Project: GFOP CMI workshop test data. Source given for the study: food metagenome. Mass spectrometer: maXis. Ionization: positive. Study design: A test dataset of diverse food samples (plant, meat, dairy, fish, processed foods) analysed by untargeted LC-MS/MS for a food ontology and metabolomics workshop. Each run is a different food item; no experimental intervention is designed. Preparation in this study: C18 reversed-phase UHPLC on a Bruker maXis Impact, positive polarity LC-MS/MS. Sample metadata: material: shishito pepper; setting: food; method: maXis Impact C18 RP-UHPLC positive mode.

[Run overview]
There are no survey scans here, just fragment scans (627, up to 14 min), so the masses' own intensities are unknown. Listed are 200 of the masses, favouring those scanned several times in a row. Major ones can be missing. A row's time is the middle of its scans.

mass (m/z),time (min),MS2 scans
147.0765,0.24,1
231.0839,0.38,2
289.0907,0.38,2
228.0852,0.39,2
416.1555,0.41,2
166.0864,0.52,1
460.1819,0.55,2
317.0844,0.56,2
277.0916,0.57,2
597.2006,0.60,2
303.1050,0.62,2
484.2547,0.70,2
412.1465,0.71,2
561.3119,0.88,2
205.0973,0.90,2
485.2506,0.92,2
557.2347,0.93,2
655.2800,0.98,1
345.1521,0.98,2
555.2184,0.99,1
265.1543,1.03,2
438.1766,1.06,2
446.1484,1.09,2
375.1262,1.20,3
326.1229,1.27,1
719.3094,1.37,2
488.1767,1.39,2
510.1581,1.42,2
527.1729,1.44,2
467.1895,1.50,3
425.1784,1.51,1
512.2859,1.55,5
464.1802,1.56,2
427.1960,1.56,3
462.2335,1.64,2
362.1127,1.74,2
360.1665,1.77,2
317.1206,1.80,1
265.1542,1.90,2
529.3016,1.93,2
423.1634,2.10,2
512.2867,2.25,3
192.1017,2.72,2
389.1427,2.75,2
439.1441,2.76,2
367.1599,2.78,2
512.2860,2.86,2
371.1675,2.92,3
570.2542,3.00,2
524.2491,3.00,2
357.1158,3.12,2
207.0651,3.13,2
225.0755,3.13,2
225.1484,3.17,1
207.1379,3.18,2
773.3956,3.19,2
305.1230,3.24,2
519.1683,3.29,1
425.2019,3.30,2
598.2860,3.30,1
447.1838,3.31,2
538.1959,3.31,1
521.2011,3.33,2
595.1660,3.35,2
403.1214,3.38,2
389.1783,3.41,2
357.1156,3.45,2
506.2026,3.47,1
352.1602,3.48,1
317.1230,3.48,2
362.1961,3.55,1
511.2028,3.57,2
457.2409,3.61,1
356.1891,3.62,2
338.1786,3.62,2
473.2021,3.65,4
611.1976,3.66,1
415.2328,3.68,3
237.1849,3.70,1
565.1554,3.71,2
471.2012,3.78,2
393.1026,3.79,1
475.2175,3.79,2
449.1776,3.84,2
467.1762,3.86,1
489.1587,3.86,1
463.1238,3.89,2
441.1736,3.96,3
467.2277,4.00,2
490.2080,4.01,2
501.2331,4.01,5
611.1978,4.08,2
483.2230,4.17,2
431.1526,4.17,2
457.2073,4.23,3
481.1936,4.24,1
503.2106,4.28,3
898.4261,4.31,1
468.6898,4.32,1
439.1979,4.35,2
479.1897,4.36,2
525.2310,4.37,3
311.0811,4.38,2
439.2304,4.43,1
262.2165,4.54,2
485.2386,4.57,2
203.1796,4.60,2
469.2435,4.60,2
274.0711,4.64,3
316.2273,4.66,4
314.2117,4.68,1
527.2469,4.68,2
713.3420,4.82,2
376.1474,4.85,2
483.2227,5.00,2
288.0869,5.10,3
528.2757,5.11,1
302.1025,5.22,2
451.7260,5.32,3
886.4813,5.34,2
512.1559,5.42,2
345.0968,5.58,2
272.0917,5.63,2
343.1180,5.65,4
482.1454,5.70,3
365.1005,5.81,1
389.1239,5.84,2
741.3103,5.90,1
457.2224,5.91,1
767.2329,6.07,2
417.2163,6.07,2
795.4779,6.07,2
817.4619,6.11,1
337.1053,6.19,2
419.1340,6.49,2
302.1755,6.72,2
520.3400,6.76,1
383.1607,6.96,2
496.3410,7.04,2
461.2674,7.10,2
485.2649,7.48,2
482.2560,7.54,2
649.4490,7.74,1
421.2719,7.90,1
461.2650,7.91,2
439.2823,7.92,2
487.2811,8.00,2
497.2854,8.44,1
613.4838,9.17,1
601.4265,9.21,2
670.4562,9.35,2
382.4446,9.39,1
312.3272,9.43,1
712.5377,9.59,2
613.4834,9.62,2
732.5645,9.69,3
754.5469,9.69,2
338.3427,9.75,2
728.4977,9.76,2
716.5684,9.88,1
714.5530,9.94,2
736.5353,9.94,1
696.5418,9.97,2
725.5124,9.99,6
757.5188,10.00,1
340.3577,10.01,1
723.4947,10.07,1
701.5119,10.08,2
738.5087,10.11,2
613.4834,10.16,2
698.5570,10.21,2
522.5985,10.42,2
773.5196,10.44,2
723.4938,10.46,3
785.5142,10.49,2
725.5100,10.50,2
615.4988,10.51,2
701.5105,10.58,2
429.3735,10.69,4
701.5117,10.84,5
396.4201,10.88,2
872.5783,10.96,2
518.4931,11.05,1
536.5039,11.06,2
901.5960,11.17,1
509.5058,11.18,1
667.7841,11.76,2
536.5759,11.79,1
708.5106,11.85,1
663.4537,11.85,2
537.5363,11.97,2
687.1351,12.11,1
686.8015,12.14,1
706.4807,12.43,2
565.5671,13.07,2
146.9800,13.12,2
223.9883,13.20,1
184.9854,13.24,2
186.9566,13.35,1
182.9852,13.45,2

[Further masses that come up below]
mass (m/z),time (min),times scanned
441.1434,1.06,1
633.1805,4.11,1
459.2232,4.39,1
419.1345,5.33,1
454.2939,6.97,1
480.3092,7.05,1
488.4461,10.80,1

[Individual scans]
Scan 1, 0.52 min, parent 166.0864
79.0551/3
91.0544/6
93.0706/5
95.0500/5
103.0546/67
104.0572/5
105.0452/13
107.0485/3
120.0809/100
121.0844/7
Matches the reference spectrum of Phenylalanine. Formula C9H11NO2, ion [M+H]+, structure NC(Cc1ccccc1)C(=O)O.
Peaks: 79.0551: C6H7+ (*c1ccccc1); 91.0544: C7H7+ benzyl/tropylium; 93.0706: C7H9+ (*Cc1ccccc1); 95.0500: C6H7O+ loss of C3H5NO; 103.0546: C8H7+ loss of CH5NO2; 120.0809: C8H10N+ phenylalanine immonium

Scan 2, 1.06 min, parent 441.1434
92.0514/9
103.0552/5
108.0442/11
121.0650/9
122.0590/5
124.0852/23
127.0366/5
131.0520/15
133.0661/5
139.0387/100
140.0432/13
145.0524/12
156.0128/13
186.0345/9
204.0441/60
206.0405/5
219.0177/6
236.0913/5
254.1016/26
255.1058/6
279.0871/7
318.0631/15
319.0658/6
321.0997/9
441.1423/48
[M+H]+ of C18H24N4O7S, probably Cc1cc(C)nc(NS(=O)(=O)c2ccc(NC3OC(CO)C(O)C(O)C3O)cc2)n1. (p = 0.72). Class: Benzene and substituted derivatives.
Peaks: 103.0552: C8H7+; 108.0442: C6H6NO+; 121.0650: C8H9O+; 131.0520: C6H11OS+; 139.0387: C7H7O3+; 145.0524: C9H7NO+•; 206.0405: C5H8N3O6+; 219.0177: C5H7N4O4S+; 236.0913: C12H14NO4+; 441.1423: C18H25N4O7S+ precursor
Candidates for C18H24N4O7S [M+H]+, with the chance of each: Cc1cc(C)nc(NS(=O)(=O)c2ccc(NC3OC(CO)C(O)C(O)C3O)cc2)n1: 0.72; not listed: 0.28

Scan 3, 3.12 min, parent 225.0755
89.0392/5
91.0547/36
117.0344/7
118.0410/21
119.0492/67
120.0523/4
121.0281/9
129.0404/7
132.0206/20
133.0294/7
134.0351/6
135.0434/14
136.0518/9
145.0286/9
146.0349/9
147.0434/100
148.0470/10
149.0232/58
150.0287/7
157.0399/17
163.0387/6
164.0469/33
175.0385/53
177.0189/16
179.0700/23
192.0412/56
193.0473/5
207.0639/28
[M+H]+ of Sinapic acid (C11H12O5); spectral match. OC(=O)C=Cc1cc(OC)c(O)c(OC)c1.
Peaks: 89.0392: C7H5+; 91.0547: C7H7+ benzyl/tropylium; 117.0344: C8H5O+; 118.0410: C8H6O+•; 119.0492: C8H7O+; 121.0281: C7H5O2+; 135.0434: C8H7O2+ loss of C3H6O3; 145.0286: C9H5O2+; 147.0434: C9H7O2+ coumaroyl acylium; 149.0232: C8H5O3+ loss of C3H8O2; 163.0387: C9H7O3+ caffeoyl acylium; 164.0469: C9H8O3+•; 175.0385: C10H7O3+; 177.0189: C9H5O4+; 179.0700: C10H11O3+ loss of CH2O2; 192.0412: C10H8O4+•

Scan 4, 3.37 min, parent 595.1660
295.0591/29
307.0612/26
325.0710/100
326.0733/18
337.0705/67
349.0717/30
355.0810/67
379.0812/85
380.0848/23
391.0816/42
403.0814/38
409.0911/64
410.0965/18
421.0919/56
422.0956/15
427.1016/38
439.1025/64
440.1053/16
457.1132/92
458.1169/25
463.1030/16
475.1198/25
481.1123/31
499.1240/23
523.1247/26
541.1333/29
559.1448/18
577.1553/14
Neutral formula C27H30O15 ([M+H]+); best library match Vicenin 2, SMILES O=c1cc(-c2ccc(O)cc2)oc2c(C3OC(CO)C(O)C(O)C3O)c(O)c(C3OC(CO)C(O)C(O)C3O)c(O)c12. Could also be 5,7-dihydroxy-3-(4-hydroxyphenyl)-6,8-bis[3,4,5-trihydroxy-6-(hydroxymethyl)oxan-2-yl]chromen-4-one (O=c1c(-c2ccc(O)cc2)coc2c(C3OC(CO)C(O)C(O)C3O)c(O)c(C3OC(CO)C(O)C(O)C3O)c(O)c12).
Peaks: 295.0591: C17H11O5+; 307.0612: C18H11O5+; 325.0710: C18H13O6+; 337.0705: C19H13O6+; 355.0810: C19H15O7+; 427.1016: C22H19O9+; 457.1132: C23H21O10+; 463.1030: C25H19O9+; 481.1123: C25H21O10+; 499.1240: C25H23O11+; 523.1247: C27H23O11+; 541.1333: C27H25O12+ loss of 3 H2O; 559.1448: C27H27O13+ loss of 2 H2O; 577.1553: C27H29O14+ loss of H2O

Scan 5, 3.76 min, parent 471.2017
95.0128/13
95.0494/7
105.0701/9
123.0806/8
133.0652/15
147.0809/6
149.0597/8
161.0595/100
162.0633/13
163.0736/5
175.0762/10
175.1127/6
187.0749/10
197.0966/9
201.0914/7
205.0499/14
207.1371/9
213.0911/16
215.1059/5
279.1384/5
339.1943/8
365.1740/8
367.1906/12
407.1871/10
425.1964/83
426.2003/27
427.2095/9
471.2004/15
[M+H]+ of C26H30O8. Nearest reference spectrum Limonin, CC1(C)OC2CC(=O)OCC23C1CC(=O)C1(C)C3CCC2(C)C(c3ccoc3)OC(=O)C3OC321; the fit is partial, so an isomer is as likely.
Peaks: 95.0128: C5H3O2+; 95.0494: C6H7O+; 105.0701: C8H9+; 133.0652: C9H9O+; 147.0809: C10H11O+; 149.0597: C9H9O2+; 161.0595: C10H9O2+; 175.0762: C11H11O2+; 187.0749: C12H11O2+; 197.0966: C14H13O+; 201.0914: C13H13O2+; 205.0499: C11H9O4+; 213.0911: C14H13O2+; 215.1059: C14H15O2+; 279.1384: C19H19O2+; 339.1943: C22H27O3+; 365.1740: C23H25O4+; 367.1906: C23H27O4+; 407.1871: C25H27O5+ loss of CH2O2 + H2O; 425.1964: C25H29O6+ loss of CH2O2; 471.2004: C26H31O8+ precursor

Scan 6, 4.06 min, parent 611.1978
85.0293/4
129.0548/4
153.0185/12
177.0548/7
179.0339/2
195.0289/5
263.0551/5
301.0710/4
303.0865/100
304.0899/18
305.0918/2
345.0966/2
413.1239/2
Tentatively Hesperidin, COc1ccc(C2CC(=O)c3c(O)cc(OC4OC(COC5OC(C)C(O)C(O)C5O)C(O)C(O)C4O)cc3O2)cc1O or a related isomer (C28H34O15, [M+H]+). (p = 0.52). Class: Flavonoids.
Peaks: 85.0293: C4H5O2+; 129.0548: C6H9O3+; 153.0185: C7H5O4+; 177.0548: C10H9O3+; 195.0289: C9H7O5+; 263.0551: C13H11O6+; 303.0865: C16H15O6+

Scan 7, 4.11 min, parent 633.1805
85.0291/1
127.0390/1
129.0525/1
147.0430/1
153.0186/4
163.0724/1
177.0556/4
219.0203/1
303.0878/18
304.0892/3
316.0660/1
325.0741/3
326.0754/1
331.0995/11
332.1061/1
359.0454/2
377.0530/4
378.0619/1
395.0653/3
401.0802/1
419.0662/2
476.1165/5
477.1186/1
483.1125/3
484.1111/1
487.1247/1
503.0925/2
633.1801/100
Appears at about the same time as scan 6, and together they fit one molecule, C28H34O15, as [M+H]+ there and [M+Na]+ here. Going by this scan only: Likely Neohesperidin, COc1ccc(C2CC(=O)c3c(O)cc(OC4OC(CO)C(O)C(O)C4OC4OC(C)C(O)C(O)C4O)cc3O2)cc1O or a close isomer (C28H34O15, [M+Na]+). (p = 0.88). Class: Flavonoids.
Peaks: 85.0291: C4H5O2+; 127.0390: C6H7O3+; 129.0525: C4H10NaO3+; 153.0186: C7H5O4+; 163.0724: C8H12NaO2+; 177.0556: C10H9O3+; 303.0878: C16H15O6+; 325.0741: C9H18NaO11+; 331.0995: C12H20NaO9+; 359.0454: C10H15O14+; 476.1165: C19H24O14+•; 487.1247: C24H23O11+; 633.1801: C28H34NaO15+ precursor
Candidates for C28H34O15 [M+Na]+, with the chance of each: Neohesperidin, COc1ccc(C2CC(=O)c3c(O)cc(OC4OC(CO)C(O)C(O)C4OC4OC(C)C(O)C(O)C4O)cc3O2)cc1O: 0.10; Hesperidin, COc1ccc(C2CC(=O)c3c(O)cc(OC4OC(COC5OC(C)C(O)C(O)C5O)C(O)C(O)C4O)cc3O2)cc1O: 0.06; COc1cc(C2CC(=O)c3c(O)cc(OC4OC(CO)C(O)C(O)C4OC4OC(C)C(O)C(O)C4O)cc3O2)ccc1O: 0.06; COc1ccc(C=CC(=O)c2c(O)cc(OC3OC(CO)C(O)C(O)C3OC3OC(C)C(O)C(O)C3O)cc2O)cc1O: 0.06; Clematin, COc1cc(C2CC(=O)c3c(O)cc(OC4OC(COC5OC(C)C(O)C(O)C5O)C(O)C(O)C4O)cc3O2)ccc1O: 0.04; not listed: 0.68

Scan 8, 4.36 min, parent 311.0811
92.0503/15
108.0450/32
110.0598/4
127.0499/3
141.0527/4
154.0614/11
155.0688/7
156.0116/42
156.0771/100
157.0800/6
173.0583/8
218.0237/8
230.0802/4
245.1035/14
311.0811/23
[M+H]+ of C12H14N4O4S, probably Sulfadimethoxine, COc1cc(NS(=O)(=O)c2ccc(N)cc2)nc(OC)n1. (p = 0.79). Class: Benzene and substituted derivatives.
Peaks: 92.0503: C6H6N+ (*c1ccc(N)cc1); 108.0450: C6H6NO+; 154.0614: C6H8N3O2+ (*Nc1cc(OC)nc(OC)n1); 156.0116: C6H6NO2S+ (*S(=O)(=O)c1ccc(N)cc1); 156.0771: C6H10N3O2+ (*Nc1cc(OC)nc(OC)n1); 218.0237: C6H8N3O4S+ (*S(=O)(=O)Nc1cc(OC)nc(OC)n1); 245.1035: C12H13N4O2+ loss of H2O2S; 311.0811: C12H15N4O4S+ precursor
Candidates for C12H14N4O4S [M+H]+, with the chance of each: Sulfadimethoxine, COc1cc(NS(=O)(=O)c2ccc(N)cc2)nc(OC)n1: 0.79; sulphamoprine, COc1cc(OC)nc(NS(=O)(=O)c2ccc(N)cc2)n1: 0.09; Sulfadoxine, COc1ncnc(NS(=O)(=O)c2ccc(N)cc2)c1OC: 0.05; not listed: 0.07

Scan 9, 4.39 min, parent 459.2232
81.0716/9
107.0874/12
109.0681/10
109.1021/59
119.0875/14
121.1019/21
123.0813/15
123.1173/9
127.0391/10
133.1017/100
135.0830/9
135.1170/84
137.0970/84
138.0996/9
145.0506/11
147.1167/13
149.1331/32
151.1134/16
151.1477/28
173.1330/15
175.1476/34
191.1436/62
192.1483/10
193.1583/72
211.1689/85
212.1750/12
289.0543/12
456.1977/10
Tentatively CC1=CC(=O)CC(C)(C)C1CCC(C)OC1OC(COC(=O)CC(=O)O)C(O)C(O)C1O or a related isomer (C22H34O10, [M+H]+). (p = 0.65). Class: Fatty Acyls.
Peaks: 109.1021: C8H13+; 121.1019: C9H13+; 123.0813: C8H11O+; 123.1173: C9H15+; 127.0391: C6H7O3+; 133.1017: C10H13+; 135.1170: C10H15+; 137.0970: C9H13O+; 145.0506: C6H9O4+; 147.1167: C11H15+; 149.1331: C11H17+; 151.1477: C11H19+; 173.1330: C13H17+; 175.1476: C13H19+; 191.1436: C13H19O+; 193.1583: C13H21O+; 211.1689: C13H23O2+

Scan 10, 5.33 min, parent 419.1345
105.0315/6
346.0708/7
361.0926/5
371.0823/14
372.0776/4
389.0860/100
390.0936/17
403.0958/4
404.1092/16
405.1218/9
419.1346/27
Tentatively 7-Hydroxy-3,3',4',5,6,8-hexamethoxyflavone, COc1ccc(-c2oc3c(OC)c(O)c(OC)c(OC)c3c(=O)c2OC)cc1OC or a related isomer (C21H22O9, [M+H]+). (p = 0.53). Class: Flavonoids.
Peaks: 361.0926: C18H17O8+ loss of C3H6O; 389.0860: C19H17O9+ loss of C2H6; 390.0936: C19H18O9+•; 404.1092: C20H20O9+•; 419.1346: C21H23O9+ precursor

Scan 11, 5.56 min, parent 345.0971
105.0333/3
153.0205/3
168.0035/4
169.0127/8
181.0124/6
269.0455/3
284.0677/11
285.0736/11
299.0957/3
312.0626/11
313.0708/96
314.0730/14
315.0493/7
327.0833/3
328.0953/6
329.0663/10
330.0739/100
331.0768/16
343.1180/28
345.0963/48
Tentatively Eupatorin, COc1ccc(-c2cc(=O)c3c(O)c(OC)c(OC)cc3o2)cc1O (C18H16O7, [M+H]+). (p = 0.58).
Peaks: 169.0127: C7H5O5+; 181.0124: C8H5O5+; 284.0677: C16H12O5+•; 312.0626: C17H12O6+•; 313.0708: C17H13O6+ loss of CH4O; 315.0493: C16H11O7+ loss of C2H6; 329.0663: C17H13O7+ loss of CH4; 330.0739: C17H14O7+•; 345.0963: C18H17O7+ precursor
Candidates for C18H16O7 [M+H]+, with the chance of each: Eupatorin, COc1ccc(-c2cc(=O)c3c(O)c(OC)c(OC)cc3o2)cc1O: 0.58; Cirsilineol, COc1cc(-c2cc(=O)c3c(O)c(OC)c(OC)cc3o2)ccc1O: 0.09; not listed: 0.33

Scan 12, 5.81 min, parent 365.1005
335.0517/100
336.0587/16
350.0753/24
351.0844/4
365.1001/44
Tentatively 6-Demethoxytangeretin, COc1ccc(-c2cc(=O)c3c(OC)cc(OC)c(OC)c3o2)cc1 or a related isomer (C19H18O6, [M+Na]+). (p = 0.62).
Peaks: 335.0517: C17H12NaO6+ loss of C2H6; 350.0753: C18H15NaO6+•; 351.0844: C18H16NaO6+ loss of CH2; 365.1001: C19H18NaO6+ precursor

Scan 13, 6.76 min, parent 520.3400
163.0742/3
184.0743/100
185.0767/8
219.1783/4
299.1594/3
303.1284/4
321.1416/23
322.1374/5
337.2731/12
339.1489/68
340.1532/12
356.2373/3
Probably LPC 18:2, C26H50NO7P, as [M+H]+. (p = 0.73).
Peaks: 184.0743: C5H15NO4P+; 337.2731: C21H37O3+

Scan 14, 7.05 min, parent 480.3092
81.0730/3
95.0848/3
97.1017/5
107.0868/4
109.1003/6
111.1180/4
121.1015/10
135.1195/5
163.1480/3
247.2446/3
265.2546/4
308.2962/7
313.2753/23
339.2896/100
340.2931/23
[M+H]+ of LPE 18:1, C23H46NO7P (rule-based lipid annotation). The chain is known only by its carbons and double bonds.
Peaks: 97.1017: C7H13+; 109.1003: C8H13+; 121.1015: C9H13+; 308.2962: C20H38NO+; 313.2753: C19H37O3+; 339.2896: C21H39O3+

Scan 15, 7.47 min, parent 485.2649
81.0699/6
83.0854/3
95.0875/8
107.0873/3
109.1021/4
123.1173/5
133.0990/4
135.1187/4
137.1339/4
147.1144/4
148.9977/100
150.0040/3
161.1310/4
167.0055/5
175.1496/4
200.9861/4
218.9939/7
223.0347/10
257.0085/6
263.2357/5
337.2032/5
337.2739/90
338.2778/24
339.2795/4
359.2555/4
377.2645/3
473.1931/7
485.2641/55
Tentatively CCCCCC=CCC=CCCCCCCCC(=O)OCC(O)COP(=O)(O)OCC or a related isomer (C23H43O7P, [M+Na]+). (p = 0.52).
Peaks: 81.0699: C6H9+; 109.1021: C8H13+; 123.1173: C9H15+; 148.9977: C2H7NaO4P+; 223.0347: C5H13NaO6P+; 263.2357: C16H32NaO+; 337.2739: C21H37O3+; 359.2555: C21H36NaO3+; 485.2641: C23H43NaO7P+ precursor
Candidates for C23H43O7P [M+Na]+, with the chance of each: CCCCCC=CCC=CCCCCCCCC(=O)OCC(O)COP(=O)(O)OCC: 0.35; CCCCCC=CCC=CCCCCCCCC(=O)OCC(O)COP(=O)(OC)OC (in silico): 0.07; not listed: 0.58

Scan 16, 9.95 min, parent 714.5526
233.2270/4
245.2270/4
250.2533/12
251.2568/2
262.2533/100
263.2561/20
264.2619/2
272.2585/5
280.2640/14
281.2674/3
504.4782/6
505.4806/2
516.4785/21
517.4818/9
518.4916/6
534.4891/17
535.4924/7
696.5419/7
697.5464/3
Tentatively the lipid HexCer 34:2;O3 (C40H75NO9, [M+H]+). (p = 0.53).
Peaks: 245.2270: C18H29+; 250.2533: C17H32N+; 262.2533: C18H32N+; 272.2585: C16H34NO2+; 280.2640: C18H34NO+; 504.4782: C33H62NO2+; 516.4785: C34H62NO2+; 518.4916: C34H64NO2+; 534.4891: C34H64NO3+; 696.5419: C40H74NO8+ loss of H2O

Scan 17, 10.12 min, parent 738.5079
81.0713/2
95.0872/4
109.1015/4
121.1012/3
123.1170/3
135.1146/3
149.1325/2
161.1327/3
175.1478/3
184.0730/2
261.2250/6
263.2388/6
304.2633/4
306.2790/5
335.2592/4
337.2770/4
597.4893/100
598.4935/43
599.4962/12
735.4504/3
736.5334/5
PE 36:5, C41H72NO8P, [M+H]+; phosphatidylethanolamine by its class-specific fragments.
Peaks: 306.2790: C20H36NO+; 335.2592: C21H35O3+; 597.4893: C39H65O4+

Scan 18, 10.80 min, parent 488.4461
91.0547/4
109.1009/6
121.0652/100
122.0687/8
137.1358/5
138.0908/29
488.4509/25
Tentatively N-Tetracosanoyltyramine, CCCCCCCCCCCCCCCCCCCCCCCC(=O)NCCc1ccc(O)cc1 or a related isomer (C32H57NO2, [M+H]+). (p = 0.68).
Peaks: 91.0547: C7H7+; 109.1009: C8H13+; 121.0652: C8H9O+; 138.0908: C8H12NO+; 488.4509: C32H58NO2+ precursor

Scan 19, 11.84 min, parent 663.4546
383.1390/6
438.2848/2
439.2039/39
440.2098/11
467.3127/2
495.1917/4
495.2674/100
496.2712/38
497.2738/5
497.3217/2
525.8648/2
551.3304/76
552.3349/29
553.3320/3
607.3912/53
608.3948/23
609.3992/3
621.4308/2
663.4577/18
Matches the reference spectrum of Tris(2,4-di-tert-butylphenyl)phosphate. Formula C42H63O4P, ion [M+H]+, structure CC(C)(C)c1ccc(OP(=O)(Oc2ccc(C(C)(C)C)cc2C(C)(C)C)Oc2ccc(C(C)(C)C)cc2C(C)(C)C)c(C(C)(C)C)c1.
Peaks: 439.2039: C26H32O4P+; 495.2674: C30H40O4P+; 551.3304: C34H48O4P+; 607.3912: C38H56O4P+ loss of C4H8; 663.4577: C42H64O4P+ precursor

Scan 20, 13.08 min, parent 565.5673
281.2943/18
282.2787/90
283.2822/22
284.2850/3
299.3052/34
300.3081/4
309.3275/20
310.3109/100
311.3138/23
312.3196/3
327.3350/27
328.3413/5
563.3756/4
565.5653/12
Likely N-[2-(hexadecanoylamino)ethyl]octadecanamide, CCCCCCCCCCCCCCCCCC(=O)NCCNC(=O)CCCCCCCCCCCCCCC or a close isomer (C36H72N2O2, [M+H]+). (p = 0.73). Class: Fatty Acyls.
Peaks: 281.2943: C18H37N2+; 282.2787: C18H36NO+; 299.3052: C18H39N2O+; 309.3275: C20H41N2+; 310.3109: C20H40NO+; 565.5653: C36H73N2O2+ precursor

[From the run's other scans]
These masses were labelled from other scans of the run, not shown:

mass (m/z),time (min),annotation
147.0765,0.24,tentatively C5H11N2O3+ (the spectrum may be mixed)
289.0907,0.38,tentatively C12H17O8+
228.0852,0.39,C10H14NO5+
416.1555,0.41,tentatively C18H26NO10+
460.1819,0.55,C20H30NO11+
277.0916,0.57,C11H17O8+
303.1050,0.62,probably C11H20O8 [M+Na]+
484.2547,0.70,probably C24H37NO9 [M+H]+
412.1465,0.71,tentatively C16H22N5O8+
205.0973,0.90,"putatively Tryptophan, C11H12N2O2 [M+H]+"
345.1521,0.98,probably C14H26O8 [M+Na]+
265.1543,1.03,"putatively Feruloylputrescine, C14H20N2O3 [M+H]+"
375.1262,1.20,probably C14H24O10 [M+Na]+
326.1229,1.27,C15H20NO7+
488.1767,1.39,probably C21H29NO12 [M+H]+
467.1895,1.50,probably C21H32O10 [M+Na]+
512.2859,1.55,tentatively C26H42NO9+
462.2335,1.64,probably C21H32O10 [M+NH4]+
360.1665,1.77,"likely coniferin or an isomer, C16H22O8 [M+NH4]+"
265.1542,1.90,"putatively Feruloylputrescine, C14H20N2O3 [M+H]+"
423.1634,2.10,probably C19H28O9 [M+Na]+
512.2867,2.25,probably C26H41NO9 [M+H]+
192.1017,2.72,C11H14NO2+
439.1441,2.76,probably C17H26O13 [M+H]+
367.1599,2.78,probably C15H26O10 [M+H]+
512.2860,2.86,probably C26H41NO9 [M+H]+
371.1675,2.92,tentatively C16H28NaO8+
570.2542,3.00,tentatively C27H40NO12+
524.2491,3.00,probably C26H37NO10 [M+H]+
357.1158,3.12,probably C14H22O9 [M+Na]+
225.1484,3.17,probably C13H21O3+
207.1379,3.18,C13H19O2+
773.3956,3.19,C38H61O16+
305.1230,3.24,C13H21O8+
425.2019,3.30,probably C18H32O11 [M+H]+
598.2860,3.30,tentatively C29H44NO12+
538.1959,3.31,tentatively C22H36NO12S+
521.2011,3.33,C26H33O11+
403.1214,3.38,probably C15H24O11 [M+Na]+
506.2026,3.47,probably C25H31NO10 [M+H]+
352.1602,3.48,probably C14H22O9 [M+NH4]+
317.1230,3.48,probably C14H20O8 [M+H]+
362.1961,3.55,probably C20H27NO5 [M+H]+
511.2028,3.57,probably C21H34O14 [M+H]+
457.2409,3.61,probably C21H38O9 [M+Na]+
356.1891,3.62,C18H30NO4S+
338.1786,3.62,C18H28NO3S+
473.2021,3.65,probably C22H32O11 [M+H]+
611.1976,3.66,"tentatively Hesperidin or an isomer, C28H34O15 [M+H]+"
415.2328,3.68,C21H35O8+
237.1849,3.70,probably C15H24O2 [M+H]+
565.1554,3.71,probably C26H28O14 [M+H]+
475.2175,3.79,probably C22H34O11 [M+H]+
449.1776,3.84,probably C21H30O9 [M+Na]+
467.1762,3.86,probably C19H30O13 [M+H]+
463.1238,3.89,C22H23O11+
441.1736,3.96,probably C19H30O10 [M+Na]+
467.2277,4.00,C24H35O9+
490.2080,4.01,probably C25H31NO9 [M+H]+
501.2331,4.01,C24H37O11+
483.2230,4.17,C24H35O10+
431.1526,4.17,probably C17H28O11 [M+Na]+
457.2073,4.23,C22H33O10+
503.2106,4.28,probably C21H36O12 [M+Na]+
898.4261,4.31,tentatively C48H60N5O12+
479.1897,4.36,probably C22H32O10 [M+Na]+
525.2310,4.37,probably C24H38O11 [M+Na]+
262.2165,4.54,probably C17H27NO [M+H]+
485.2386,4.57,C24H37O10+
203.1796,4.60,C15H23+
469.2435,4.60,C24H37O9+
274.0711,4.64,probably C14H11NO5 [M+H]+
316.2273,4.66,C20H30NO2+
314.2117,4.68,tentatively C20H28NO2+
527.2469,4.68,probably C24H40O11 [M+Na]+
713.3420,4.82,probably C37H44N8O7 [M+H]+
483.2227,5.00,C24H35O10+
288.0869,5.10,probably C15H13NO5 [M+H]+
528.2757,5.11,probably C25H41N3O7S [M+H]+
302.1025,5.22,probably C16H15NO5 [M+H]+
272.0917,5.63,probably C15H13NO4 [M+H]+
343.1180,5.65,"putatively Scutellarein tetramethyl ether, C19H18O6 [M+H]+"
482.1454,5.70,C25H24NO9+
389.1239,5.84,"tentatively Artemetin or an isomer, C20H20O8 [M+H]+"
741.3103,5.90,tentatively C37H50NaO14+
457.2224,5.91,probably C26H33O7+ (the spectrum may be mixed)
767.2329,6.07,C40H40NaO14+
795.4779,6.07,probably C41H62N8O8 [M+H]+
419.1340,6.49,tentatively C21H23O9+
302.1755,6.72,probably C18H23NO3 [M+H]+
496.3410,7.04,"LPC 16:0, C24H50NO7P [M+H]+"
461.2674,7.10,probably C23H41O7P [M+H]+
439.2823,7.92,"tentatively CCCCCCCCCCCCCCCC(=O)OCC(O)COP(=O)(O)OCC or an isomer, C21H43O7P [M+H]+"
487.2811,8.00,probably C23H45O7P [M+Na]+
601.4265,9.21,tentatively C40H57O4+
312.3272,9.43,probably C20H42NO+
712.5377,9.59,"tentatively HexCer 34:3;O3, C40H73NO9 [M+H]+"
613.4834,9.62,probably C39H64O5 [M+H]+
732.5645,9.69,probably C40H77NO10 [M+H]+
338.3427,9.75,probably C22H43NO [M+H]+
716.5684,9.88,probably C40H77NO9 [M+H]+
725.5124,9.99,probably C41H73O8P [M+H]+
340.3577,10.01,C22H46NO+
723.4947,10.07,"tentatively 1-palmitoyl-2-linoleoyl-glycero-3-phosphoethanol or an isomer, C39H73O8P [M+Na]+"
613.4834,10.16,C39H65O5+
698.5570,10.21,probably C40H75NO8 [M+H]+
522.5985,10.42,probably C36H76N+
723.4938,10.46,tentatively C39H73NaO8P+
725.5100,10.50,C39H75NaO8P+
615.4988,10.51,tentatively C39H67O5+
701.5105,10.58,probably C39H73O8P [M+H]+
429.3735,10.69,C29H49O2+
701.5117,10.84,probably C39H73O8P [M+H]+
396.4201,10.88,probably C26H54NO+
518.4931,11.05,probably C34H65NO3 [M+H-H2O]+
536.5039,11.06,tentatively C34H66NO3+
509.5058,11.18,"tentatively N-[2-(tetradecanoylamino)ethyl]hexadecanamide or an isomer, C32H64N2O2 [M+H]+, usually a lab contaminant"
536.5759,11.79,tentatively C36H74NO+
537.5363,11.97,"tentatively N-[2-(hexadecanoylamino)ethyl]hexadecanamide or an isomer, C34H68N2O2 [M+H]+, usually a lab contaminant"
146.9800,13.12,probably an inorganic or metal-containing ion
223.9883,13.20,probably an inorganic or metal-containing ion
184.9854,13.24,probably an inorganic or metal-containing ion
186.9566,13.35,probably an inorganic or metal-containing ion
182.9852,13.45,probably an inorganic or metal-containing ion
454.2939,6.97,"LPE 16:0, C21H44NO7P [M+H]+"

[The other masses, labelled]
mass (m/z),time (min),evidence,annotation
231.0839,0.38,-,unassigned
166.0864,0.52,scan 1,"putatively Phenylalanine, C9H11NO2 [M+H]+"
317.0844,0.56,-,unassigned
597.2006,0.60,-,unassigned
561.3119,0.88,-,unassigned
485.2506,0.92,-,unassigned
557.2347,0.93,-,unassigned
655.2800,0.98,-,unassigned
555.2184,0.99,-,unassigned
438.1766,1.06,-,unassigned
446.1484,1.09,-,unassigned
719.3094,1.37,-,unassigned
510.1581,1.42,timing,probably [M+Na]+ of the molecule that gives 488.1767 (C21H29NO12)
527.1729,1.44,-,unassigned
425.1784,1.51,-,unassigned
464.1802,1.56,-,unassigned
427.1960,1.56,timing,probably [M+H-H2O]+ of the molecule that gives 462.2335 (C21H32O10)
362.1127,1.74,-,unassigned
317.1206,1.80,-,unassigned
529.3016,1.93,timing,probably [2M+H]+ of the molecule that gives 265.1542 (putatively Feruloylputrescine)
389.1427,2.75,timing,probably [M+Na]+ of the molecule that gives 367.1599 (C15H26O10)
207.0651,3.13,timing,probably [M+H-H2O]+ of the molecule that gives 225.0755 (putatively Sinapic acid)
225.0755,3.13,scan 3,"putatively Sinapic acid, C11H12O5 [M+H]+"
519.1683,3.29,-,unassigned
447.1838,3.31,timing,probably [M+Na]+ of the molecule that gives 425.2019 (C18H32O11)
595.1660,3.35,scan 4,"putatively Vicenin 2 or an isomer, C27H30O15 [M+H]+"
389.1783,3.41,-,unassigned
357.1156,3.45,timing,probably [M+Na]+ of the molecule that gives 352.1602 (C14H22O9)
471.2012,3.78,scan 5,"tentatively Limonin or an isomer, C26H30O8 [M+H]+"
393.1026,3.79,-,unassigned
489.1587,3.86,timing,probably [M+Na]+ of the molecule that gives 467.1762 (C19H30O13)
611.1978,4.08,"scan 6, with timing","tentatively Hesperidin or an isomer, C28H34O15 [M+H]+, though it may just be [M+H]+ of the molecule that gives 633.1805 (likely Neohesperidin or an isomer)"
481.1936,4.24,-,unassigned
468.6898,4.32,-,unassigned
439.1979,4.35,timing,probably [M+H-H2O]+ of the molecule that gives 479.1897 (C22H32O10)
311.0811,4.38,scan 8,"likely Sulfadimethoxine, C12H14N4O4S [M+H]+, often an added standard"
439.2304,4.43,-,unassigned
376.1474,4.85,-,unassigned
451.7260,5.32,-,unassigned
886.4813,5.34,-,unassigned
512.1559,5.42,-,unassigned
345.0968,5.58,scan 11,"tentatively Eupatorin, C18H16O7 [M+H]+"
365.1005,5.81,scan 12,"tentatively 6-Demethoxytangeretin or an isomer, C19H18O6 [M+Na]+"
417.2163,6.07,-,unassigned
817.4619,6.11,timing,probably [M+Na]+ of the molecule that gives 795.4779 (C41H62N8O8)
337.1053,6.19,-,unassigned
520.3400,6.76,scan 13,"likely LPC 18:2, C26H50NO7P [M+H]+"
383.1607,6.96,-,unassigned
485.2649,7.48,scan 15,"tentatively CCCCCC=CCC=CCCCCCCCC(=O)OCC(O)COP(=O)(O)OCC or an isomer, C23H43O7P [M+Na]+"
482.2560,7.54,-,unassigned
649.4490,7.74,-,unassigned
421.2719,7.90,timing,probably [M+H-H2O]+ of the molecule that gives 439.2823 (tentatively CCCCCCCCCCCCCCCC(=O)OCC(O)COP(=O)(O)OCC or an isomer)
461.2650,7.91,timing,probably [M+Na]+ of the molecule that gives 439.2823 (tentatively CCCCCCCCCCCCCCCC(=O)OCC(O)COP(=O)(O)OCC or an isomer)
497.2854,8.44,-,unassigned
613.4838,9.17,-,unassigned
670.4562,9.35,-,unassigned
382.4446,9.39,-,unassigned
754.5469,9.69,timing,probably [M+Na]+ of the molecule that gives 732.5645 (C40H77NO10)
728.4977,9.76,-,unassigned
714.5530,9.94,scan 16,"tentatively HexCer 34:2;O3, C40H75NO9 [M+H]+"
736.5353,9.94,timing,probably [M+Na]+ of the molecule that gives 714.5530 (tentatively HexCer 34:2;O3)
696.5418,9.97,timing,probably [M+H-H2O]+ of the molecule that gives 714.5530 (tentatively HexCer 34:2;O3)
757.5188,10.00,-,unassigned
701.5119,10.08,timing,probably [M+H]+ of the molecule that gives 723.4947 (C39H73O8P)
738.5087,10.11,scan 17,"PE 36:5, C41H72NO8P [M+H]+"
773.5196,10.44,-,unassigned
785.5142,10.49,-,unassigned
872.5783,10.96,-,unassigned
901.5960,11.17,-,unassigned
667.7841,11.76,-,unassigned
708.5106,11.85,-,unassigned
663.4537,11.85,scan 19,"putatively Tris(2,4-di-tert-butylphenyl)phosphate, C42H63O4P [M+H]+, usually a lab contaminant"
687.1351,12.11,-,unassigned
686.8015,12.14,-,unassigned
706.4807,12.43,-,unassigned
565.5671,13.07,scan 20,"likely N-[2-(hexadecanoylamino)ethyl]octadecanamide or an isomer, C36H72N2O2 [M+H]+, usually a lab contaminant"
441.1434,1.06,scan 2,"likely Cc1cc(C)nc(NS(=O)(=O)c2ccc(NC3OC(CO)C(O)C(O)C3O)cc2)n1, C18H24N4O7S [M+H]+"
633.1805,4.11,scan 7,"likely Neohesperidin or an isomer, C28H34O15 [M+Na]+"
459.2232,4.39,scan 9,"tentatively CC1=CC(=O)CC(C)(C)C1CCC(C)OC1OC(COC(=O)CC(=O)O)C(O)C(O)C1O or an isomer, C22H34O10 [M+H]+"
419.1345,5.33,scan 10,"tentatively 7-Hydroxy-3,3',4',5,6,8-hexamethoxyflavone or an isomer, C21H22O9 [M+H]+"
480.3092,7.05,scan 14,"LPE 18:1, C23H46NO7P [M+H]+"
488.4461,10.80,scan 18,"tentatively N-Tetracosanoyltyramine or an isomer, C32H57NO2 [M+H]+"

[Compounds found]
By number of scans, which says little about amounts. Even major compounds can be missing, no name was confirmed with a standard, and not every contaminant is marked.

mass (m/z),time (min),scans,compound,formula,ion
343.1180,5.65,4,putatively Scutellarein tetramethyl ether,C19H18O6,[M+H]+
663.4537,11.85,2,"putatively Tris(2,4-di-tert-butylphenyl)phosphate, usually a lab contaminant",C42H63O4P,[M+H]+
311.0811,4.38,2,"likely Sulfadimethoxine, often an added standard",C12H14N4O4S,[M+H]+
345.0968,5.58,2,tentatively Eupatorin,C18H16O7,[M+H]+
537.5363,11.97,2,"tentatively N-[2-(hexadecanoylamino)ethyl]hexadecanamide or an isomer, usually a lab contaminant",C34H68N2O2,[M+H]+
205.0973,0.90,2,putatively Tryptophan,C11H12N2O2,[M+H]+
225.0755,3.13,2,putatively Sinapic acid,C11H12O5,[M+H]+
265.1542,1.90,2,putatively Feruloylputrescine,C14H20N2O3,[M+H]+
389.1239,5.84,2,tentatively Artemetin or an isomer,C20H20O8,[M+H]+
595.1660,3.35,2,putatively Vicenin 2 or an isomer,C27H30O15,[M+H]+
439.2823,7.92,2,tentatively CCCCCCCCCCCCCCCC(=O)OCC(O)COP(=O)(O)OCC or an isomer,C21H43O7P,[M+H]+
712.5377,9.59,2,tentatively HexCer 34:3;O3,C40H73NO9,[M+H]+
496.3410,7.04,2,LPC 16:0,C24H50NO7P,[M+H]+
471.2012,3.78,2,tentatively Limonin or an isomer,C26H30O8,[M+H]+
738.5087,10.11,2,PE 36:5,C41H72NO8P,[M+H]+
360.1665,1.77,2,likely coniferin or an isomer,C16H22O8,[M+NH4]+
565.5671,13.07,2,"likely N-[2-(hexadecanoylamino)ethyl]octadecanamide or an isomer, usually a lab contaminant",C36H72N2O2,[M+H]+
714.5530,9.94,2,tentatively HexCer 34:2;O3,C40H75NO9,[M+H]+
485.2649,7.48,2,tentatively CCCCCC=CCC=CCCCCCCCC(=O)OCC(O)COP(=O)(O)OCC or an isomer,C23H43O7P,[M+Na]+
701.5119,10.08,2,tentatively 1-palmitoyl-2-linoleoyl-glycero-3-phosphoethanol or an isomer,C39H73O8P,probably [M+H]+
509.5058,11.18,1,"tentatively N-[2-(tetradecanoylamino)ethyl]hexadecanamide or an isomer, usually a lab contaminant",C32H64N2O2,[M+H]+
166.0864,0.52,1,putatively Phenylalanine,C9H11NO2,[M+H]+
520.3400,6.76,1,likely LPC 18:2,C26H50NO7P,[M+H]+
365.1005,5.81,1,tentatively 6-Demethoxytangeretin or an isomer,C19H18O6,[M+Na]+
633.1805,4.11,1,likely Neohesperidin or an isomer,C28H34O15,[M+Na]+
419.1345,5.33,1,"tentatively 7-Hydroxy-3,3',4',5,6,8-hexamethoxyflavone or an isomer",C21H22O9,[M+H]+
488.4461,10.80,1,tentatively N-Tetracosanoyltyramine or an isomer,C32H57NO2,[M+H]+
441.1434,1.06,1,likely Cc1cc(C)nc(NS(=O)(=O)c2ccc(NC3OC(CO)C(O)C(O)C3O)cc2)n1,C18H24N4O7S,[M+H]+
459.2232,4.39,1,tentatively CC1=CC(=O)CC(C)(C)C1CCC(C)OC1OC(COC(=O)CC(=O)O)C(O)C(O)C1O or an isomer,C22H34O10,[M+H]+
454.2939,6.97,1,LPE 16:0,C21H44NO7P,[M+H]+
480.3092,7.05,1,LPE 18:1,C23H46NO7P,[M+H]+